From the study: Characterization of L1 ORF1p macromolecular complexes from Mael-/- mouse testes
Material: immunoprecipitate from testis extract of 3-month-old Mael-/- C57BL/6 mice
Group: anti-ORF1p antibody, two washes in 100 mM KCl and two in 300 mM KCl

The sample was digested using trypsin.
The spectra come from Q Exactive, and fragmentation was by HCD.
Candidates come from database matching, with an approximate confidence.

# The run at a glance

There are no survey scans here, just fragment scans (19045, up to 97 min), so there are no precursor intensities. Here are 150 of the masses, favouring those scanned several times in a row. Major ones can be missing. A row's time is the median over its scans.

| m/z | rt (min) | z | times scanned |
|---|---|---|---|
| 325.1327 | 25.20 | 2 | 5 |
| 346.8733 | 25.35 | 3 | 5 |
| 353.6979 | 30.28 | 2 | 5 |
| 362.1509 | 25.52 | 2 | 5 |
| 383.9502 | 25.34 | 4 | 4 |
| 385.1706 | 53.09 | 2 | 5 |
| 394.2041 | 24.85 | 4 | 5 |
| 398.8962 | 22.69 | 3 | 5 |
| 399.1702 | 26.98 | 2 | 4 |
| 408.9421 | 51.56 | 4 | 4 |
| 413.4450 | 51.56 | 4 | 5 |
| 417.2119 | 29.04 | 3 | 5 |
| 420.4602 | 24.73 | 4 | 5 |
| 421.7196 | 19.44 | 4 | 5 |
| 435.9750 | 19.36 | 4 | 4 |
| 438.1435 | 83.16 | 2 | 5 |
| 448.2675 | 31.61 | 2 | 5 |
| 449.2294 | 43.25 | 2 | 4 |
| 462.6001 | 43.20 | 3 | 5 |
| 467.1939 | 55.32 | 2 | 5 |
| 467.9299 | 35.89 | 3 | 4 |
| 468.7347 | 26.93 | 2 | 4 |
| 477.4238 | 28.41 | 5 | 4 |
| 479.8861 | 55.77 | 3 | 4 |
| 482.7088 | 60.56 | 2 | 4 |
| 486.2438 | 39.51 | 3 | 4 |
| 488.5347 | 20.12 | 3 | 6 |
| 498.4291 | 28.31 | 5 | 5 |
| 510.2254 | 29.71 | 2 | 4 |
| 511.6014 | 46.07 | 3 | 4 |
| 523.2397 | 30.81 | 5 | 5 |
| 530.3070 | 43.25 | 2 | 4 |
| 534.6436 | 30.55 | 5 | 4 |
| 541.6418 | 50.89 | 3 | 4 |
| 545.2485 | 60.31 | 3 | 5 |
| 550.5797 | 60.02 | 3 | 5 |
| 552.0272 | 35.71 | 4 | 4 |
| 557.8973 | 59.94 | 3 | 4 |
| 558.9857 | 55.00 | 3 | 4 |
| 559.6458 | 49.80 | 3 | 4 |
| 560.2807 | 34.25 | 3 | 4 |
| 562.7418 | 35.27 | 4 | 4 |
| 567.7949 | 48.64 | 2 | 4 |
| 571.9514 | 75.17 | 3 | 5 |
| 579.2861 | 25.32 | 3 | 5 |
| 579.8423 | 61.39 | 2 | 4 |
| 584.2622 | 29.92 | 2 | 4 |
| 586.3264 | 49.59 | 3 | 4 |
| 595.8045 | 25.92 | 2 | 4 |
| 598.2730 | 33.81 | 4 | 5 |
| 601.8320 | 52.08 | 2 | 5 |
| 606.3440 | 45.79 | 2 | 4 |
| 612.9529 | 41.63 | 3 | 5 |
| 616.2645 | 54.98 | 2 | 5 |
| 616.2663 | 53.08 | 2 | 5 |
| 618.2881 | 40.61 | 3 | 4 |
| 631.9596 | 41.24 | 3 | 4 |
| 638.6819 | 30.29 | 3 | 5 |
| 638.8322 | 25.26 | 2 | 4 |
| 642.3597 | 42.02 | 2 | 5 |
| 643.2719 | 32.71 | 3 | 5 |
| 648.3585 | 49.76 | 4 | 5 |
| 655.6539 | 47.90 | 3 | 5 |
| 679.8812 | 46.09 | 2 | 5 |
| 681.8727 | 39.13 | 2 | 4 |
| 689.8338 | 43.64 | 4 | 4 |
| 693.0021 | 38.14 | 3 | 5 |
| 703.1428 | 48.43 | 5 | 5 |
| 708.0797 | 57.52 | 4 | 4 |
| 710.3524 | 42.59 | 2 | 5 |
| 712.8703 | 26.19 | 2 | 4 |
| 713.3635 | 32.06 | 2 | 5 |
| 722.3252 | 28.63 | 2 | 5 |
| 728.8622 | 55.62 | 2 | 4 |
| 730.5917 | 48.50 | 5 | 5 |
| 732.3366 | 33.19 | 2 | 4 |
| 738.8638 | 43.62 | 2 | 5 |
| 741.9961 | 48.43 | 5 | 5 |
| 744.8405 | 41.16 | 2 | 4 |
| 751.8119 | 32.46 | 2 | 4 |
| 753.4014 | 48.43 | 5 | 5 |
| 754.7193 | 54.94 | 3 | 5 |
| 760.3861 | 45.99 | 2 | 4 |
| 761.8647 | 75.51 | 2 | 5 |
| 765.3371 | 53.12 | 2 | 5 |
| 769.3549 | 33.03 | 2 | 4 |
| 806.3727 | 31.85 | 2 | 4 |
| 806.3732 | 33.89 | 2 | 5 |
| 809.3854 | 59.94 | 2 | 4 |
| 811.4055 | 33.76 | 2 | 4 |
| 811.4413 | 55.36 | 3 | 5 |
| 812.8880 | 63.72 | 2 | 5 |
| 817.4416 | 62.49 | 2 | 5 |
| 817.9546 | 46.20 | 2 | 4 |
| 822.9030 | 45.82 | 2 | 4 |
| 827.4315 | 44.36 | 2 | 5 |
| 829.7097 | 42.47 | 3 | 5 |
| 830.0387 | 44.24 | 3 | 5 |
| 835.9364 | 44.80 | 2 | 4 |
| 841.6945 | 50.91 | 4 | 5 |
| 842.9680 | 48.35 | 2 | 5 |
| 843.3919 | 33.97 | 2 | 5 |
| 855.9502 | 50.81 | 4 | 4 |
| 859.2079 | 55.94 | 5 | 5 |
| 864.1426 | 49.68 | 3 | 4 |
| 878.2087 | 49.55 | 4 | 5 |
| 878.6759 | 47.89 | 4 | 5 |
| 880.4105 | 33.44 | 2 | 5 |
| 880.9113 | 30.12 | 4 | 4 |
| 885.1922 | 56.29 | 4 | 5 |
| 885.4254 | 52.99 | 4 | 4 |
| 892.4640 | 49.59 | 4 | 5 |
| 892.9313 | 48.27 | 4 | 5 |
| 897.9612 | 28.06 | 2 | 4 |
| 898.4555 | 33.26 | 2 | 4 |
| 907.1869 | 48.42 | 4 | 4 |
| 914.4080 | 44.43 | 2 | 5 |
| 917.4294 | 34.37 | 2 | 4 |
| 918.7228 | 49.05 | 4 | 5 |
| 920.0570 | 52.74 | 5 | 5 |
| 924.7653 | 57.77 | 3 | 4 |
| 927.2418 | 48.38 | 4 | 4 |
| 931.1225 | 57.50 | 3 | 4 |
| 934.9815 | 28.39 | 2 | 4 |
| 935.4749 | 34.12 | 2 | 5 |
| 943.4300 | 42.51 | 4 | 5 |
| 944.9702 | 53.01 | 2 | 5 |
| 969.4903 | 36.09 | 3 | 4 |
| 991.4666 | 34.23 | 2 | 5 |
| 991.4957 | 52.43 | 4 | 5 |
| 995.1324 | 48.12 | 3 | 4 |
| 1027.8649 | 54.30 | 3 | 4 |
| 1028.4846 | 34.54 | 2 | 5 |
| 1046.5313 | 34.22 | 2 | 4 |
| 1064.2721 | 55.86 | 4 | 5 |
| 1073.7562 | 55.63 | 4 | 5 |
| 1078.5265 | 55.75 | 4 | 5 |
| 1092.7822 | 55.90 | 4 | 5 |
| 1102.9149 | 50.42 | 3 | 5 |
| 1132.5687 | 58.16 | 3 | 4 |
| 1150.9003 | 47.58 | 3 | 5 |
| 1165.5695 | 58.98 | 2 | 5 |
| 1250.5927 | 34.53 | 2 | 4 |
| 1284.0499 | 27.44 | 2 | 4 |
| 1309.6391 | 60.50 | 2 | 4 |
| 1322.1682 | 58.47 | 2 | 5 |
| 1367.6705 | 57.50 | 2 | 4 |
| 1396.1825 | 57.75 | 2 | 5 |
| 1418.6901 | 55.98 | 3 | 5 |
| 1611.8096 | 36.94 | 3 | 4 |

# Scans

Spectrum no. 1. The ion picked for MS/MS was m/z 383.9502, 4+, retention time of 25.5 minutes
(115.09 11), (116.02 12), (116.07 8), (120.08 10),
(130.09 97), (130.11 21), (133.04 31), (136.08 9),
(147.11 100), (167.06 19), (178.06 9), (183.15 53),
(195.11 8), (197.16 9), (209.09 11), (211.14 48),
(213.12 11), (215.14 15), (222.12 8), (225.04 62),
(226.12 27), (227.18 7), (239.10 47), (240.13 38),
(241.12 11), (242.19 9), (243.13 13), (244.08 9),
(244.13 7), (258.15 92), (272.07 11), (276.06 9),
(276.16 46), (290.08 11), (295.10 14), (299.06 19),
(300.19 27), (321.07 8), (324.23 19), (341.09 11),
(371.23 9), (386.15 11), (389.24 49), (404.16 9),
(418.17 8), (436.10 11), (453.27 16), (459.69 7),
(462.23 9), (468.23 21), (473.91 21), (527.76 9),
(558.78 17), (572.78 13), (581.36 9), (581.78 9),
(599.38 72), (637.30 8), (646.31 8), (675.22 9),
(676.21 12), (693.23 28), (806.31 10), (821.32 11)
Peak identities: 130.09 is y1-NH3 | 133.04 is imm C(cam) | 147.11 is y1 | 183.15 is int. PL-CO | 211.14 is int. PL | 215.14 is int. LE-CO | 227.18 is int. LL | 242.19 is b2 | 243.13 is int. LE | 244.13 is int. DK | 258.15 is y2-H2O | 272.07 is int. EC[Carbamidomethyl]-H2O | 276.06 is int. C[Carbamidomethyl]D | 276.16 is y2 | 290.08 is int. EC[Carbamidomethyl] | 300.19 is y5^2 | 321.07 is int. C[Carbamidomethyl]C[Carbamidomethyl] | 324.23 is int. PLL | 371.23 is b3 | 389.24 is y3 | 404.16 is int. C[Carbamidomethyl]DK | 418.17 is int. KEC[Carbamidomethyl] | 436.10 is int. C[Carbamidomethyl]C[Carbamidomethyl]D | 453.27 is int. PLLE | 473.91 is y11^3 | 572.78 is b9^2 | 581.36 is y5-H2O | 581.78 is y9^2 | 599.38 is y5 | 637.30 is y10-H2O^2 | 646.31 is y10^2 | 806.31 is b6
Call: LKEC[Carbamidomethyl]C[Carbamidomethyl]DKPLLEK (confidence 99%)

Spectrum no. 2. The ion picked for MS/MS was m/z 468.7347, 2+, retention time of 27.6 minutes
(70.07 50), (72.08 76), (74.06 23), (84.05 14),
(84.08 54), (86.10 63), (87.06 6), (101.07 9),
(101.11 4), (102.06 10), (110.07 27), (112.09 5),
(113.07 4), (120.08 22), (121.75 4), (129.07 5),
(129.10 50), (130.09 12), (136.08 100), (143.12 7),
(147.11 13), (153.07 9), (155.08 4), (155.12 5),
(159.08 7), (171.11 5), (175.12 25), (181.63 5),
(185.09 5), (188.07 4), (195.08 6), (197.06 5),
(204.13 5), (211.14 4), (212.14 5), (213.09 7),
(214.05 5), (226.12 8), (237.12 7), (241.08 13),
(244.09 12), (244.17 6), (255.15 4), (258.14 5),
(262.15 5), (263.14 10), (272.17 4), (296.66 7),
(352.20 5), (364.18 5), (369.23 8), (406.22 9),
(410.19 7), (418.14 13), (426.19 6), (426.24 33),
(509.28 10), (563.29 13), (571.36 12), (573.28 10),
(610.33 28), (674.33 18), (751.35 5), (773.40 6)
Peak identities: 70.07 is imm P | 72.08 is imm V | 74.06 is imm T | 112.09 is imm R-NH3 | 136.08 is imm Y | 175.12 is y1 | 255.15 is y2-NH3 | 263.14 is b2 | 272.17 is y2 | 352.20 is y3-NH3 | 364.18 is b3 | 369.23 is y3 | 410.19 is y7-H2O^2 | 426.24 is y4 | 509.28 is y5-CH4SO | 573.28 is y5 | 610.33 is y6-CH4SO | 674.33 is y6 | 773.40 is y7-CH4SO
Call: VYTM[Oxidation]GPPR (confidence 99%)

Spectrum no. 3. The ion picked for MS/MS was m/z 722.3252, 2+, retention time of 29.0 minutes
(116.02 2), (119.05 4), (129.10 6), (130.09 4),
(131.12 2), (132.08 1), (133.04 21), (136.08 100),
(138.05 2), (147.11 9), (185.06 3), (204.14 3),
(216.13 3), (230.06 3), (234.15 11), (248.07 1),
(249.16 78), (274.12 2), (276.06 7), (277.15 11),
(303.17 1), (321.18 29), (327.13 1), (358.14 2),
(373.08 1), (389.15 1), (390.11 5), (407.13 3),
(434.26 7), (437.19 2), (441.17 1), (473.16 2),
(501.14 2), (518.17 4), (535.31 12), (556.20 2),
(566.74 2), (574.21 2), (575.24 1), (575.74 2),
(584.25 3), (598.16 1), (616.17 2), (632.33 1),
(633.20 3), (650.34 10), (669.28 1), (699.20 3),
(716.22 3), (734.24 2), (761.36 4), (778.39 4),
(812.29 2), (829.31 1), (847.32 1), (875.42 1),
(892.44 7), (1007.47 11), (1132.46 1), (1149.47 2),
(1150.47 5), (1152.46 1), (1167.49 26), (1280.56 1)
Peak identities: 129.10 is y1-H2O | 130.09 is y1-NH3 | 133.04 is imm C(cam) | 136.08 is imm Y | 147.11 is y1 | 216.13 is y2-H2O | 234.15 is y2 | 248.07 is int. C[Carbamidomethyl]D-CO | 249.16 is a2 | 274.12 is int. IC[Carbamidomethyl] | 276.06 is int. C[Carbamidomethyl]D | 277.15 is b2 | 303.17 is y3-H2O | 321.18 is y3 | 358.14 is int. DNQ | 389.15 is int. IC[Carbamidomethyl]D | 390.11 is int. C[Carbamidomethyl]DN | 434.26 is y4 | 437.19 is b3 | 473.16 is int. DNQD | 518.17 is int. C[Carbamidomethyl]DNQ | 535.31 is y5 | 575.24 is y10-H2O^2 | 575.74 is y10-NH3^2 | 584.25 is y10^2 | 632.33 is y6-H2O | 650.34 is y6 | 761.36 is y7-NH3 | 778.39 is y7 | 892.44 is y8 | 1007.47 is y9 | 1150.47 is y10-NH3 | 1167.49 is y10
Call: YIC[Carbamidomethyl]DNQDTISSK (confidence 99%)

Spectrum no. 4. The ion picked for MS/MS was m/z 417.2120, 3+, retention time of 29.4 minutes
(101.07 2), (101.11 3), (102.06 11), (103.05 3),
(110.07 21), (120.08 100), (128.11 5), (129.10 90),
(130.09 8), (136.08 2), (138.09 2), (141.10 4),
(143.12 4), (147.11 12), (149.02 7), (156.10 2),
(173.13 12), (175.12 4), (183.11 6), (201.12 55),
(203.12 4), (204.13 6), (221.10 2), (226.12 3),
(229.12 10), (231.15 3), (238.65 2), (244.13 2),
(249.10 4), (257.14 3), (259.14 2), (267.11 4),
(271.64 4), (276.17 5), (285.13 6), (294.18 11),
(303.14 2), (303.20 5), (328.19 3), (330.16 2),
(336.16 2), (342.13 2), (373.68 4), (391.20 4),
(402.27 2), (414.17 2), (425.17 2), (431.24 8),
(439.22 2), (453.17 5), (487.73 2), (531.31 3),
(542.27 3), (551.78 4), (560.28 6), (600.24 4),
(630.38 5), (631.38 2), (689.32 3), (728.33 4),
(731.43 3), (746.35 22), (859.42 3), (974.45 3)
Peak identities: 101.11 is imm K | 102.06 is imm E | 110.07 is imm H | 120.08 is imm F | 129.10 is y1-H2O | 130.09 is y1-NH3 | 147.11 is y1 | 201.12 is int. DL-CO | 229.12 is int. DL | 244.13 is b4-NH3^2 | 249.10 is int. EH-H2O | 257.14 is int. HF-CO | 259.14 is b2-NH3 | 267.11 is int. EH | 271.64 is y4-H2O^2 | 276.17 is b2 | 285.13 is int. HF | 294.18 is y2 | 336.16 is y5-H2O^2 | 373.68 is y6^2 | 391.20 is b3 | 414.17 is int. EHF | 431.24 is y3 | 453.17 is int. GEEH | 487.73 is y8^2 | 542.27 is y4-H2O | 551.78 is y9^2 | 560.28 is y4 | 689.32 is y5 | 728.33 is y6-H2O | 746.35 is y6 | 859.42 is y7 | 974.45 is y8
Call: FKDLGEEHFK (confidence 99%)

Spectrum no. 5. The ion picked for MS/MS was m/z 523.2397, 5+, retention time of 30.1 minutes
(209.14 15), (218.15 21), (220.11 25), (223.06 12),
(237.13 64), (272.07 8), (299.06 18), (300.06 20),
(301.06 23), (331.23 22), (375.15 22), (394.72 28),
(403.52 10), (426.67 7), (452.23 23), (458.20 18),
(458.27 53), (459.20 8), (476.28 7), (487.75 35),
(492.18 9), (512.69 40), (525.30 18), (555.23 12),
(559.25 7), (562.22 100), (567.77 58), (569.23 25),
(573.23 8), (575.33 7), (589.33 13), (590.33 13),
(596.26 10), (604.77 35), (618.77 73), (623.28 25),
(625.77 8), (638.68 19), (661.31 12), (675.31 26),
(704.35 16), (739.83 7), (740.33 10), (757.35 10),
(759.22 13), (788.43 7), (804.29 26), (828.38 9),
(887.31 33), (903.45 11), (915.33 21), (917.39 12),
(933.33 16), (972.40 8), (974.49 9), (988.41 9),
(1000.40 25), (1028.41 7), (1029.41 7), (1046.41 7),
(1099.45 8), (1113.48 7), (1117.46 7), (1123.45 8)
Peak identities: 209.14 is a2 | 218.15 is y2 | 237.13 is b2 | 331.23 is y3 | 375.15 is b9^3 | 394.72 is y7^2 | 452.23 is y8^2 | 458.20 is int. ADDR | 487.75 is y9^2 | 555.23 is int. HKEC[Carbamidomethyl] | 559.25 is y10-NH3^2 | 562.22 is b9^2 | 567.77 is y10^2 | 618.77 is b10^2 | 623.28 is y11-H2O^2 | 675.31 is b11^2 | 739.83 is b12^2 | 740.33 is b12^2 13C | 788.43 is y7 | 903.45 is y8 | 974.49 is y9 | 1123.45 is b9
Call: VHKEC[Carbamidomethyl]C[Carbamidomethyl]HGDLLEC[Carbamidomethyl]ADDRADLAK (confidence 90%)

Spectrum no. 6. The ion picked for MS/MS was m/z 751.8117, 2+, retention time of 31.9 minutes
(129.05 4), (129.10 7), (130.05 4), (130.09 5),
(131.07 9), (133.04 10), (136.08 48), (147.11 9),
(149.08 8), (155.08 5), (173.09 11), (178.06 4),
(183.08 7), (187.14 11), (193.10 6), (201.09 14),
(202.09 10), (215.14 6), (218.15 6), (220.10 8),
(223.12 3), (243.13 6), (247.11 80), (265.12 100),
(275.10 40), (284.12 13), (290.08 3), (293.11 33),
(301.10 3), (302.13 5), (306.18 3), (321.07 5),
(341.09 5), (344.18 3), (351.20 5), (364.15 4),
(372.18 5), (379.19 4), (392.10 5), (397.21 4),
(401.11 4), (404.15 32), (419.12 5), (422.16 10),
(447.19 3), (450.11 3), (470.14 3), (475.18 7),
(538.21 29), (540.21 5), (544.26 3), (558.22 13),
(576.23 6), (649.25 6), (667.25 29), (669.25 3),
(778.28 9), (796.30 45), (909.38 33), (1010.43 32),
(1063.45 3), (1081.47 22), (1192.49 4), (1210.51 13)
Peak identities: 129.10 is y1-H2O | 130.09 is y1-NH3 | 133.04 is imm C(cam) | 136.08 is imm Y | 147.11 is y1 | 155.08 is int. AT-H2O | 173.09 is int. AT | 183.08 is int. EA-H2O | 187.14 is int. TL-CO | 201.09 is int. EA | 215.14 is int. TL | 218.15 is y2 | 243.13 is int. LE | 265.12 is a2 | 275.10 is b2-H2O | 284.12 is int. EAT-H2O | 290.08 is int. EC[Carbamidomethyl] | 293.11 is b2 | 302.13 is int. EAT | 321.07 is int. C[Carbamidomethyl]C[Carbamidomethyl] | 344.18 is int. TLE | 364.15 is int. YEA | 372.18 is int. LEE | 392.10 is int. C[Carbamidomethyl]C[Carbamidomethyl]A | 401.11 is int. EEC[Carbamidomethyl]-H2O | 404.15 is b3-H2O | 419.12 is int. EEC[Carbamidomethyl] | 422.16 is b3 | 450.11 is int. EC[Carbamidomethyl]C[Carbamidomethyl] | 475.18 is b4-H2O | 538.21 is y4 | 576.23 is b5-H2O | 649.25 is y5-H2O | 667.25 is y5 | 778.28 is y6-H2O | 796.30 is y6 | 909.38 is y7 | 1010.43 is y8 | 1063.45 is y9-H2O | 1081.47 is y9 | 1192.49 is y10-H2O | 1210.51 is y10
Call: EYEATLEEC[Carbamidomethyl]C[Carbamidomethyl]AK (confidence 99%)

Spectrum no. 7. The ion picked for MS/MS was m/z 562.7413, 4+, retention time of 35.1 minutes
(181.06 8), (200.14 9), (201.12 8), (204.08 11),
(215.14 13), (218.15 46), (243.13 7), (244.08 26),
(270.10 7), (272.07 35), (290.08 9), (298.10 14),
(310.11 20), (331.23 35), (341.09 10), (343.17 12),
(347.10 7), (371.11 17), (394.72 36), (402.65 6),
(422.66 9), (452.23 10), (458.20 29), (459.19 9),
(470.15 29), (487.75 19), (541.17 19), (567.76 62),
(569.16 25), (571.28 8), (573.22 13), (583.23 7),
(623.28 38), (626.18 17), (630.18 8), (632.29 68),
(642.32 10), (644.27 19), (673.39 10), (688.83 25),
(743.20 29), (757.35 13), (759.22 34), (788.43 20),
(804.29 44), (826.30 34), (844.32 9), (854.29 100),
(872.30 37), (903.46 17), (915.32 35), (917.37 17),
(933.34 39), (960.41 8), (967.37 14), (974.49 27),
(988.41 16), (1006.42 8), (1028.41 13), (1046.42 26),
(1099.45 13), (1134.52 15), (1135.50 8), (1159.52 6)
Relative to scan 5, the neutral mass is about 364.23 Da lighter. Recurring here: that scan's y3, y7, y7^2, y8, y8^2, y9, y9^2 and y10^2. Moved by the same mass: that scan's b9 to 759.22 (b6 here).
Peak identities: 200.14 is y2-H2O | 201.12 is y2-NH3 | 215.14 is int. LE-CO | 218.15 is y2 | 243.13 is int. LE | 270.10 is int. C[Carbamidomethyl]H-CO | 272.07 is b2-H2O | 290.08 is b2 | 298.10 is int. C[Carbamidomethyl]H | 310.11 is int. HGD | 331.23 is y3 | 343.17 is int. DRA | 347.10 is int. C[Carbamidomethyl]AD | 371.11 is b6-H2O^2 | 394.72 is y7^2 | 452.23 is y8^2 | 458.20 is int. ADDR | 470.15 is int. C[Carbamidomethyl]HGD | 487.75 is y9^2 | 567.76 is y10^2 | 569.16 is b4-H2O | 623.28 is y11-H2O^2 | 626.18 is b5-H2O | 632.29 is y11^2 | 673.39 is y6 | 688.83 is y12^2 | 759.22 is b6 | 788.43 is y7 | 854.29 is b7-H2O | 872.30 is b7 | 903.46 is y8 | 967.37 is b8-H2O | 974.49 is y9 | 1134.52 is y10
Call: EC[Carbamidomethyl]C[Carbamidomethyl]HGDLLEC[Carbamidomethyl]ADDRADLAK (confidence 99%)

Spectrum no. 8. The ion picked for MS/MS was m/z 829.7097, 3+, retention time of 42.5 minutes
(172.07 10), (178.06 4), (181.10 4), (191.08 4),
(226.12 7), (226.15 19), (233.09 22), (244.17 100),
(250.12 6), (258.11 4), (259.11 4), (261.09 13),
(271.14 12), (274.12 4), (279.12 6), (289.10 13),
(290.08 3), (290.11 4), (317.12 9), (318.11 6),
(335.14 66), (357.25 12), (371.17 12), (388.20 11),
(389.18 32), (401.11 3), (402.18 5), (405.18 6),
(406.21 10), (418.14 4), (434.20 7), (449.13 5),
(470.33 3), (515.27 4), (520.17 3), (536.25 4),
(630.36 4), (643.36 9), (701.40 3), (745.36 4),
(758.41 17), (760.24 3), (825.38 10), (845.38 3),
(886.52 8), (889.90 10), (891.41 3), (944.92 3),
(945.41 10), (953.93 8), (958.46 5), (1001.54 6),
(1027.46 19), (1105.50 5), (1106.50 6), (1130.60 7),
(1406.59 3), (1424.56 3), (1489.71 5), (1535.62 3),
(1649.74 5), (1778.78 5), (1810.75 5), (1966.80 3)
Peak identities: 172.07 is int. NG | 226.15 is y2-H2O | 244.17 is y2 | 250.12 is a2 | 258.11 is int. QE | 261.09 is b2-NH3 | 271.14 is int. NGV | 274.12 is int. C[Carbamidomethyl]L | 289.10 is int. C[Carbamidomethyl]Q | 290.08 is int. EC[Carbamidomethyl] | 317.12 is b3-H2O | 318.11 is b3-NH3 | 335.14 is b3 | 357.25 is y3 | 402.18 is int. GAC[Carbamidomethyl]L | 405.18 is int. FQE | 418.14 is int. QEC[Carbamidomethyl] | 434.20 is b4 | 449.13 is int. C[Carbamidomethyl]C[Carbamidomethyl]Q | 470.33 is y4 | 520.17 is int. C[Carbamidomethyl]C[Carbamidomethyl]QA | 630.36 is y5 | 701.40 is y6 | 745.36 is y13^2 | 825.38 is y14^2 | 886.52 is y8 | 889.90 is y15^2 | 944.92 is y16-H2O^2 | 945.41 is y16-NH3^2 | 953.93 is y16^2 | 1001.54 is y9 | 1027.46 is y17^2 | 1105.50 is y19^2 | 1130.60 is y10 | 1489.71 is y13 | 1649.74 is y14 | 1778.78 is y15
Call: YNGVFQEC[Carbamidomethyl]C[Carbamidomethyl]QAEDKGAC[Carbamidomethyl]LLPK (confidence 99%)

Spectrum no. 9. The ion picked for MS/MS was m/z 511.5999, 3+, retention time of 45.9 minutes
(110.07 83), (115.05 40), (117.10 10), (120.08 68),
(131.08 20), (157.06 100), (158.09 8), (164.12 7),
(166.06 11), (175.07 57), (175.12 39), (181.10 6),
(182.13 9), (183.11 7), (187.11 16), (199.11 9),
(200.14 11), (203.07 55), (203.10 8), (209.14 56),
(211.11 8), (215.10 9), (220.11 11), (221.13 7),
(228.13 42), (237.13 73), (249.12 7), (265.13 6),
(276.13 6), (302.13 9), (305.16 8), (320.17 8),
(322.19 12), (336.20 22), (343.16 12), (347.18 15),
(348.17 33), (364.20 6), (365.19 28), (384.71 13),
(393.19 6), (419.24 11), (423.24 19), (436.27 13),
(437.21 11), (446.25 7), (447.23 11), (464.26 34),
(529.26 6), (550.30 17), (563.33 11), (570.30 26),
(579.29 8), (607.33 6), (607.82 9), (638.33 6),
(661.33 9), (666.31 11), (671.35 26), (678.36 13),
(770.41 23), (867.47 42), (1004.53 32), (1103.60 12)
Peak identities: 110.07 is imm H | 120.08 is imm F | 158.09 is y1-NH3 | 175.07 is a2 | 175.12 is y1 | 181.10 is int. PT-H2O | 187.11 is int. DV-CO | 199.11 is int. PT | 200.14 is int. VQ-CO | 203.07 is b2 | 209.14 is int. VH-CO | 215.10 is int. DV | 221.13 is int. TF-CO | 228.13 is int. VQ | 237.13 is int. VH | 249.12 is int. TF | 302.13 is b3 | 305.16 is y2-NH3 | 322.19 is y2 | 336.20 is int. VHV | 343.16 is int. DVQ | 365.19 is int. QVH | 384.71 is y6^2 | 423.24 is y3 | 464.26 is int. VQVH | 529.26 is b5 | 570.30 is y4 | 607.33 is y10-H2O^2 | 607.82 is y10-NH3^2 | 671.35 is y5 | 867.47 is y7 | 1004.53 is y8 | 1103.60 is y9
Call: SDVQVHVPTFTFR (confidence 99%)

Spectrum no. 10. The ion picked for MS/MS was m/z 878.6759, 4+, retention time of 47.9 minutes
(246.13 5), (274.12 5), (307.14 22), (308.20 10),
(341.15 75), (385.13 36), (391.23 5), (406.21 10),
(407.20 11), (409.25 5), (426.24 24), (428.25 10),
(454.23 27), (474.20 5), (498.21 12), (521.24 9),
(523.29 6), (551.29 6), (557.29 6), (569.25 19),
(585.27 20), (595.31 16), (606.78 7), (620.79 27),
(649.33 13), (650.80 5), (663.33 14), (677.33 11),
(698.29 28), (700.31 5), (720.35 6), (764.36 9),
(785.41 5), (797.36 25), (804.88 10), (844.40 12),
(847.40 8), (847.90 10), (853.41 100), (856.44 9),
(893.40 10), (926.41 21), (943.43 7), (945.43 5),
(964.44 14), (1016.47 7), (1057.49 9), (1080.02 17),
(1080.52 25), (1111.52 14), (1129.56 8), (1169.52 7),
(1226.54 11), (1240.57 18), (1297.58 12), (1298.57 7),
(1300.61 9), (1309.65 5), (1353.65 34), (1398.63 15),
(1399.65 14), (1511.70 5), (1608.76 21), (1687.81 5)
Peak identities: 246.13 is int. C[Carbamidomethyl]I-CO | 274.12 is int. C[Carbamidomethyl]I | 307.14 is y2 | 308.20 is int. LPP | 341.15 is int. PEN | 385.13 is b3 | 406.21 is y3 | 409.25 is int. PPLT | 428.25 is int. KDAI | 454.23 is int. IPEN | 474.20 is int. C[Carbamidomethyl]IAE | 498.21 is b4 | 521.24 is y4 | 569.25 is b5 | 585.27 is b10^2 | 595.31 is int. PPLTAD | 620.79 is b11^2 | 649.33 is y5 | 677.33 is b12^2 | 698.29 is b6 | 720.35 is y19^3 | 764.36 is y6 | 797.36 is b7 | 804.88 is y14^2 | 844.40 is y15-H2O^2 | 847.40 is b15^2 | 847.90 is b15^2 13C | 853.41 is y15^2 | 893.40 is y7 | 926.41 is b8 | 964.44 is y8 | 1080.02 is y19^2 | 1080.52 is y19^2 13C | 1111.52 is y9 | 1169.52 is b10 | 1226.54 is y10 | 1240.57 is b11 | 1297.58 is y11 | 1353.65 is b12 | 1398.63 is y12 | 1511.70 is y13 | 1608.76 is y14 | 1687.81 is y15-H2O
Call: SHC[Carbamidomethyl]IAEVEKDAIPENLPPLTADFAEDKDVC[Carbamidomethyl]K (confidence 99%)

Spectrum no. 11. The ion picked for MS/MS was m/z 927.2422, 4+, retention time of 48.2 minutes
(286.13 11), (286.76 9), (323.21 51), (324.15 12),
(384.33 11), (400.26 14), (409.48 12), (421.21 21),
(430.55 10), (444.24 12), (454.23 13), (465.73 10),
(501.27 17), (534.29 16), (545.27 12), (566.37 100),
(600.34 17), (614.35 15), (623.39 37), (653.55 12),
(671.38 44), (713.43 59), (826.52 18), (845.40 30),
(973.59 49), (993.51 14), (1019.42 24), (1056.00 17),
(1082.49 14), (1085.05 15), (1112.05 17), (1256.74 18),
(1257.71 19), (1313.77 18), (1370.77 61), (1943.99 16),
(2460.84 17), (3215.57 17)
Peak identities: 323.21 is int. PPK | 324.15 is int. PPE | 421.21 is int. PPPE | 444.24 is int. DKTV | 501.27 is b4 | 534.29 is int. PPPEL | 566.37 is y5 | 600.34 is b5 | 671.38 is b6 | 713.43 is y6 | 826.52 is y7 | 845.40 is b15^2 | 973.59 is y8 | 1112.05 is b20^2 | 1256.74 is y11 | 1313.77 is y12 | 1370.77 is y13
Call: [Carbamidomethyl]-VDKTVAPSTC[Carbamidomethyl]SKPTC[Carbamidomethyl]PPPELLGGPSVFIFPPKPK (confidence 20%) or VDK[Carbamidomethyl]TVAPSTC[Carbamidomethyl]SKPTC[Carbamidomethyl]PPPELLGGPSVFIFPPKPK (confidence 10%) or other (confidence 70%)

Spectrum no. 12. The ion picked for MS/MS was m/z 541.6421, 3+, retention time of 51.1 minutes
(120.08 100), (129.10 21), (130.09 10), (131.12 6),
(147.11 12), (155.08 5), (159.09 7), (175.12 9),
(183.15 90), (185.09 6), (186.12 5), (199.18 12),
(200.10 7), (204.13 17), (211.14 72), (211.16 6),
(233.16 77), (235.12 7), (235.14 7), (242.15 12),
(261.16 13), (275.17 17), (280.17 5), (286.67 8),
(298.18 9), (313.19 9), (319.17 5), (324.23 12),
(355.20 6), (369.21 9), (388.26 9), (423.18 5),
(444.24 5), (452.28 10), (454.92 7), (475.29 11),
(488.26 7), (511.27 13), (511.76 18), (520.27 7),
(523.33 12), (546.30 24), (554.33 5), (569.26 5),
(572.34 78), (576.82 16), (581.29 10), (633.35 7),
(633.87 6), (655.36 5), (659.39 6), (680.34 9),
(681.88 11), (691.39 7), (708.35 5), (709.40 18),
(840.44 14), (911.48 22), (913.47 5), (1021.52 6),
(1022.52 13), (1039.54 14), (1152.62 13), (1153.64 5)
Peak identities: 120.08 is imm F | 129.10 is y1-H2O | 130.09 is y1-NH3 | 147.11 is y1 | 183.15 is int. PL-CO | 185.09 is int. PS | 186.12 is y2-H2O | 200.10 is int. QA | 204.13 is y2 | 211.14 is int. PL | 233.16 is a2 | 235.12 is int. HP | 242.15 is int. IQ | 261.16 is b2 | 275.17 is y3 | 280.17 is int. PSL-H2O | 286.67 is y6^2 | 298.18 is int. PSL | 313.19 is int. IQA | 324.23 is int. PLI | 355.20 is y7^2 | 369.21 is int. PSLA | 388.26 is y4 | 452.28 is int. PLIQ | 454.92 is y13^3 | 475.29 is y5 | 511.27 is y10-H2O^2 | 511.76 is y10-NH3^2 | 520.27 is y10^2 | 523.33 is int. PLIQA | 554.33 is y6-H2O | 572.34 is y6 | 576.82 is y11^2 | 633.35 is y12^2 | 681.88 is y13^2 | 691.39 is y7-H2O | 709.40 is y7 | 840.44 is y8 | 911.48 is y9 | 1021.52 is y10-H2O | 1022.52 is y10-NH3 | 1039.54 is y10 | 1152.62 is y11
Call: LFPLIQAMHPSLAGK (confidence 99%)

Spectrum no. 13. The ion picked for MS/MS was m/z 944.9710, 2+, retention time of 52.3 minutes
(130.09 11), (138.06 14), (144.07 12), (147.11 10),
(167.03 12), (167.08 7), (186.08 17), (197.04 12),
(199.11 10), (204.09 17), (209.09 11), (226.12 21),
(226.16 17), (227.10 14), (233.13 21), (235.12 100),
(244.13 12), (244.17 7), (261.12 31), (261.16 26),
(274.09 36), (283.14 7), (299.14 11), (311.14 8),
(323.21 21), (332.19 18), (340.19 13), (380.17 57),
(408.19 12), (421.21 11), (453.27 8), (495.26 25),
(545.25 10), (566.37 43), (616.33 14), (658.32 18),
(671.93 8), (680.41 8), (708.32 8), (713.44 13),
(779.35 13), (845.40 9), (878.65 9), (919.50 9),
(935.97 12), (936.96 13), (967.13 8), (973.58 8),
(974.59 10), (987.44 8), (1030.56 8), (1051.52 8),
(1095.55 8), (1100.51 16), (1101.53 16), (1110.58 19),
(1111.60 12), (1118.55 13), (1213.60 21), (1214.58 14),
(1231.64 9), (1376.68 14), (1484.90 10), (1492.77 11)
Peak identities: 130.09 is y1-NH3 | 147.11 is y1 | 199.11 is int. PE-CO | 209.09 is int. PE-H2O | 227.10 is int. PE | 233.13 is int. PY-CO | 235.12 is b2 | 244.13 is y2-NH3 | 261.12 is int. PY | 261.16 is y2 | 283.14 is int. YF-CO | 311.14 is int. YF | 332.19 is y3 | 340.19 is int. PEL | 380.17 is b3-H2O | 408.19 is int. PYF | 453.27 is int. PELL | 495.26 is y4 | 545.25 is b4 | 658.32 is y5 | 708.32 is b5 | 779.35 is b6 | 935.97 is precursor-H2O^2 | 987.44 is b8-H2O | 1100.51 is b9-H2O | 1110.58 is y9 | 1118.55 is b9 | 1213.60 is b10-H2O | 1376.68 is b11-H2O
Call: HPYFYAPELLYYANK (confidence 99%)

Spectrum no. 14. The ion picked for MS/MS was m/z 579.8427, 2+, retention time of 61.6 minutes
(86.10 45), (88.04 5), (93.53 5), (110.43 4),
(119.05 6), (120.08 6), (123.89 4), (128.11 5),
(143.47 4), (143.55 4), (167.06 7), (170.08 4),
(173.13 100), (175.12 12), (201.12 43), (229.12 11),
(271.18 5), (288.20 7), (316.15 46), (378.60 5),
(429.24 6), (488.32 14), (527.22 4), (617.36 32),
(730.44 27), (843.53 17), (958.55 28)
Peak identities: 86.10 is imm L/I | 88.04 is imm D | 173.13 is a2 | 175.12 is y1 | 201.12 is b2 | 229.12 is int. LD | 271.18 is y2-NH3 | 288.20 is y2 | 316.15 is b3 | 429.24 is b4 | 488.32 is y4 | 617.36 is y5 | 730.44 is y6 | 843.53 is y7 | 958.55 is y8
Call: SLDLIESLLR (confidence 99%)

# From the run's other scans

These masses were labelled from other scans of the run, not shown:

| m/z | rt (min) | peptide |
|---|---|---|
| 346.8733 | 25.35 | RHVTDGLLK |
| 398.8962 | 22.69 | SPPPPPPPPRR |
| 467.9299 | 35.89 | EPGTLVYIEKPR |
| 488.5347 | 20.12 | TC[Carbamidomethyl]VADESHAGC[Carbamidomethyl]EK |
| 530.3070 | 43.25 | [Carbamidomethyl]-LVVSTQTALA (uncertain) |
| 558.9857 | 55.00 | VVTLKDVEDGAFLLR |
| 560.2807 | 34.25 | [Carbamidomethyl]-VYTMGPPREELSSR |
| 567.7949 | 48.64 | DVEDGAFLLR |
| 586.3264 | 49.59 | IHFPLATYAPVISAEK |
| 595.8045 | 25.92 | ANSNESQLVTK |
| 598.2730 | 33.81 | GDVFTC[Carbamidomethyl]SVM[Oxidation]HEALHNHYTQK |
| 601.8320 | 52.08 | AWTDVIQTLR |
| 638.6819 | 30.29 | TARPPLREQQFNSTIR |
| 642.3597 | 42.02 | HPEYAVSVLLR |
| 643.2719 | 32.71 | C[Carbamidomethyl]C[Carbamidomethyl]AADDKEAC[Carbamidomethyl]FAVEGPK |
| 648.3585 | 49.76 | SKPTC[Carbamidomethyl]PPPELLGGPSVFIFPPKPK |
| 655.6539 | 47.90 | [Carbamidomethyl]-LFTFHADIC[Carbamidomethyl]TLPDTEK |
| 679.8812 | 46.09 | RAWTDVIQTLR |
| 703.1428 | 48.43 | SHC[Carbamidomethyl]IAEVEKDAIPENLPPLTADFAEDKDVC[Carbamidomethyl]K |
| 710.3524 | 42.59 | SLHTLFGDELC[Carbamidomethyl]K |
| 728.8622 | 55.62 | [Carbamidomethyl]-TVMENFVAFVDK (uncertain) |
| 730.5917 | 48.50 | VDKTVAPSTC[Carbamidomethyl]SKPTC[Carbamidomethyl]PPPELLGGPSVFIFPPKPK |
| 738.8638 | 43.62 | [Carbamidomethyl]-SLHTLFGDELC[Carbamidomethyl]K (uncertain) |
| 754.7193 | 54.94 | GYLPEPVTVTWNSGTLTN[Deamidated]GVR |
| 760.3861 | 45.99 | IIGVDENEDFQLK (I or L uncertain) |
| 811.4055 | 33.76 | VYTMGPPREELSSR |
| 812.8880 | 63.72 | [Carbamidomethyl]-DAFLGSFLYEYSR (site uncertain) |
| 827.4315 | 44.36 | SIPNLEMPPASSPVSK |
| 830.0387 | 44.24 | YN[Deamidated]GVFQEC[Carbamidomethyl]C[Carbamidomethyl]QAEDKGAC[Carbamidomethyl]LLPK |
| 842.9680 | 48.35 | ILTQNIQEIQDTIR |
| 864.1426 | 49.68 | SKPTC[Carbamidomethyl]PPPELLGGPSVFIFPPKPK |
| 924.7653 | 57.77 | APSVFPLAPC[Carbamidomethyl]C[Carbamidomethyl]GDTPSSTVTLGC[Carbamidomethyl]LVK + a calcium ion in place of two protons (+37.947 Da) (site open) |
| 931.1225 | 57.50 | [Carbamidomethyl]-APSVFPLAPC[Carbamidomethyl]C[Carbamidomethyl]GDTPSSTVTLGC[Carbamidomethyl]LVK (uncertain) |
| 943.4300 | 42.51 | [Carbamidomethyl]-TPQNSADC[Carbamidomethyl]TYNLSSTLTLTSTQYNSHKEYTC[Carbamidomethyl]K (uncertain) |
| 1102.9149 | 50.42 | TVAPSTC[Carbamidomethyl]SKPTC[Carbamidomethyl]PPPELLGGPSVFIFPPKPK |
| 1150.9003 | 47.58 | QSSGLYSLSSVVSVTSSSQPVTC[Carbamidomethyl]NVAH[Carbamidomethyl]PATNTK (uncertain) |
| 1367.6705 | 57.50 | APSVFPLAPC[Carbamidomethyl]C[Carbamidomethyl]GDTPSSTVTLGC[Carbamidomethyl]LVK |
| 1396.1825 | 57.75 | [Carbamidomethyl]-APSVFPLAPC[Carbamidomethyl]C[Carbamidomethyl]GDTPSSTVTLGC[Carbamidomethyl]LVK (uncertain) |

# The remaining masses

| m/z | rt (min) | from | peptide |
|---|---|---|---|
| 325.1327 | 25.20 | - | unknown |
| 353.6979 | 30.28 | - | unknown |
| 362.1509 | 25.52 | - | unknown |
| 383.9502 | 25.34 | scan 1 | LKEC[Carbamidomethyl]C[Carbamidomethyl]DKPLLEK |
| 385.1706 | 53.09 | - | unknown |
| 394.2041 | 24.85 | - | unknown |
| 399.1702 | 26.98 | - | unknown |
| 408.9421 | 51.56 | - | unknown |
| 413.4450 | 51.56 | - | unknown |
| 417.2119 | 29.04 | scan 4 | FKDLGEEHFK |
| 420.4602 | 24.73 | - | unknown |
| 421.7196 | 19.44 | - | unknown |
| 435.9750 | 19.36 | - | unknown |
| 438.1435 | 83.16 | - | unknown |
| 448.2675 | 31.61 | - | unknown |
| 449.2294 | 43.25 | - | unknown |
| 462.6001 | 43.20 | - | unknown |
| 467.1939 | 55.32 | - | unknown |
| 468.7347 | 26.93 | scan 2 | VYTM[Oxidation]GPPR |
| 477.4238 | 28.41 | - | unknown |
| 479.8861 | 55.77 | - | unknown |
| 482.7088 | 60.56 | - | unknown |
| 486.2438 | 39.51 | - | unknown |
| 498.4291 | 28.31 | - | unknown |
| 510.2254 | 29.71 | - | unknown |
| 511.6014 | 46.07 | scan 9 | SDVQVHVPTFTFR |
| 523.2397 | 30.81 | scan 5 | VHKEC[Carbamidomethyl]C[Carbamidomethyl]HGDLLEC[Carbamidomethyl]ADDRADLAK |
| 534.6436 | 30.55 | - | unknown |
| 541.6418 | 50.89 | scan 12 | LFPLIQAMHPSLAGK |
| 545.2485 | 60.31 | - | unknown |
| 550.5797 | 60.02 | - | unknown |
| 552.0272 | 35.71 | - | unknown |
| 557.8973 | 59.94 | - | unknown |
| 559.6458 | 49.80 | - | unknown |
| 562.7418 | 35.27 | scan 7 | EC[Carbamidomethyl]C[Carbamidomethyl]HGDLLEC[Carbamidomethyl]ADDRADLAK |
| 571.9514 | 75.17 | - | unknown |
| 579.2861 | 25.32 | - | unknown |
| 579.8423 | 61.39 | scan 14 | SLDLIESLLR |
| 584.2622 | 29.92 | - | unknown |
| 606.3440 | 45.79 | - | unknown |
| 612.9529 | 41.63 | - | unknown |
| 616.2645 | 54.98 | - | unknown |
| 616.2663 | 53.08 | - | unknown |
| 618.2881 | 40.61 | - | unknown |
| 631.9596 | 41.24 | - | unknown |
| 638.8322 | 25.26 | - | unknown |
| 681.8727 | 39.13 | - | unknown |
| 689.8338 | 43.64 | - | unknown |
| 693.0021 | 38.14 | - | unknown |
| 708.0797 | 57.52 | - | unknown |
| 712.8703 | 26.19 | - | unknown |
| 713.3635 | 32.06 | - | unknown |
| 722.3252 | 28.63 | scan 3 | YIC[Carbamidomethyl]DNQDTISSK |
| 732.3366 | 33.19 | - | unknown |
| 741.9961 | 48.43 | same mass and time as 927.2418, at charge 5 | [Carbamidomethyl]-VDKTVAPSTC[Carbamidomethyl]SKPTC[Carbamidomethyl]PPPELLGGPSVFIFPPKPK (only a guess) |
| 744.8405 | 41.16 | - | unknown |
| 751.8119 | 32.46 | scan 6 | EYEATLEEC[Carbamidomethyl]C[Carbamidomethyl]AK |
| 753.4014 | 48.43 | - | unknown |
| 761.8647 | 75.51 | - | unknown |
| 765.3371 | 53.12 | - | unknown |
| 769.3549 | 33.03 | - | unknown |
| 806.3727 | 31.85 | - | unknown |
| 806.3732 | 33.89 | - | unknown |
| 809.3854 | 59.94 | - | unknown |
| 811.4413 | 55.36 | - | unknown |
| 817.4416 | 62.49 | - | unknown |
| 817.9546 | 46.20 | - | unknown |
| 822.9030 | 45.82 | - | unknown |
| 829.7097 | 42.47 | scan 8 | YNGVFQEC[Carbamidomethyl]C[Carbamidomethyl]QAEDKGAC[Carbamidomethyl]LLPK |
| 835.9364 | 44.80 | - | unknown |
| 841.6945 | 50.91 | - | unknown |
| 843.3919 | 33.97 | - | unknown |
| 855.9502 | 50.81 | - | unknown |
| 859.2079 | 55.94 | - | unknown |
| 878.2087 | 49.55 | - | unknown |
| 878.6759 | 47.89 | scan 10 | SHC[Carbamidomethyl]IAEVEKDAIPENLPPLTADFAEDKDVC[Carbamidomethyl]K |
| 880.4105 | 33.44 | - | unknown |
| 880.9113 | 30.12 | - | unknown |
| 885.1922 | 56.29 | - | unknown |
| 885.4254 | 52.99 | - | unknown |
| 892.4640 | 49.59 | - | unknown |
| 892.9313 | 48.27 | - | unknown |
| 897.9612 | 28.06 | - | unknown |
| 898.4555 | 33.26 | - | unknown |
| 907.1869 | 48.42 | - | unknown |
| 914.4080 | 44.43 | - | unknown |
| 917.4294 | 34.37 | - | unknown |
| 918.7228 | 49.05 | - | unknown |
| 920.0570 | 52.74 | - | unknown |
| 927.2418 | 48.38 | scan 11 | [Carbamidomethyl]-VDKTVAPSTC[Carbamidomethyl]SKPTC[Carbamidomethyl]PPPELLGGPSVFIFPPKPK (only a guess) |
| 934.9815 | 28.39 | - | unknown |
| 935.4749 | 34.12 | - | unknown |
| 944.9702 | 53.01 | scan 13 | HPYFYAPELLYYANK |
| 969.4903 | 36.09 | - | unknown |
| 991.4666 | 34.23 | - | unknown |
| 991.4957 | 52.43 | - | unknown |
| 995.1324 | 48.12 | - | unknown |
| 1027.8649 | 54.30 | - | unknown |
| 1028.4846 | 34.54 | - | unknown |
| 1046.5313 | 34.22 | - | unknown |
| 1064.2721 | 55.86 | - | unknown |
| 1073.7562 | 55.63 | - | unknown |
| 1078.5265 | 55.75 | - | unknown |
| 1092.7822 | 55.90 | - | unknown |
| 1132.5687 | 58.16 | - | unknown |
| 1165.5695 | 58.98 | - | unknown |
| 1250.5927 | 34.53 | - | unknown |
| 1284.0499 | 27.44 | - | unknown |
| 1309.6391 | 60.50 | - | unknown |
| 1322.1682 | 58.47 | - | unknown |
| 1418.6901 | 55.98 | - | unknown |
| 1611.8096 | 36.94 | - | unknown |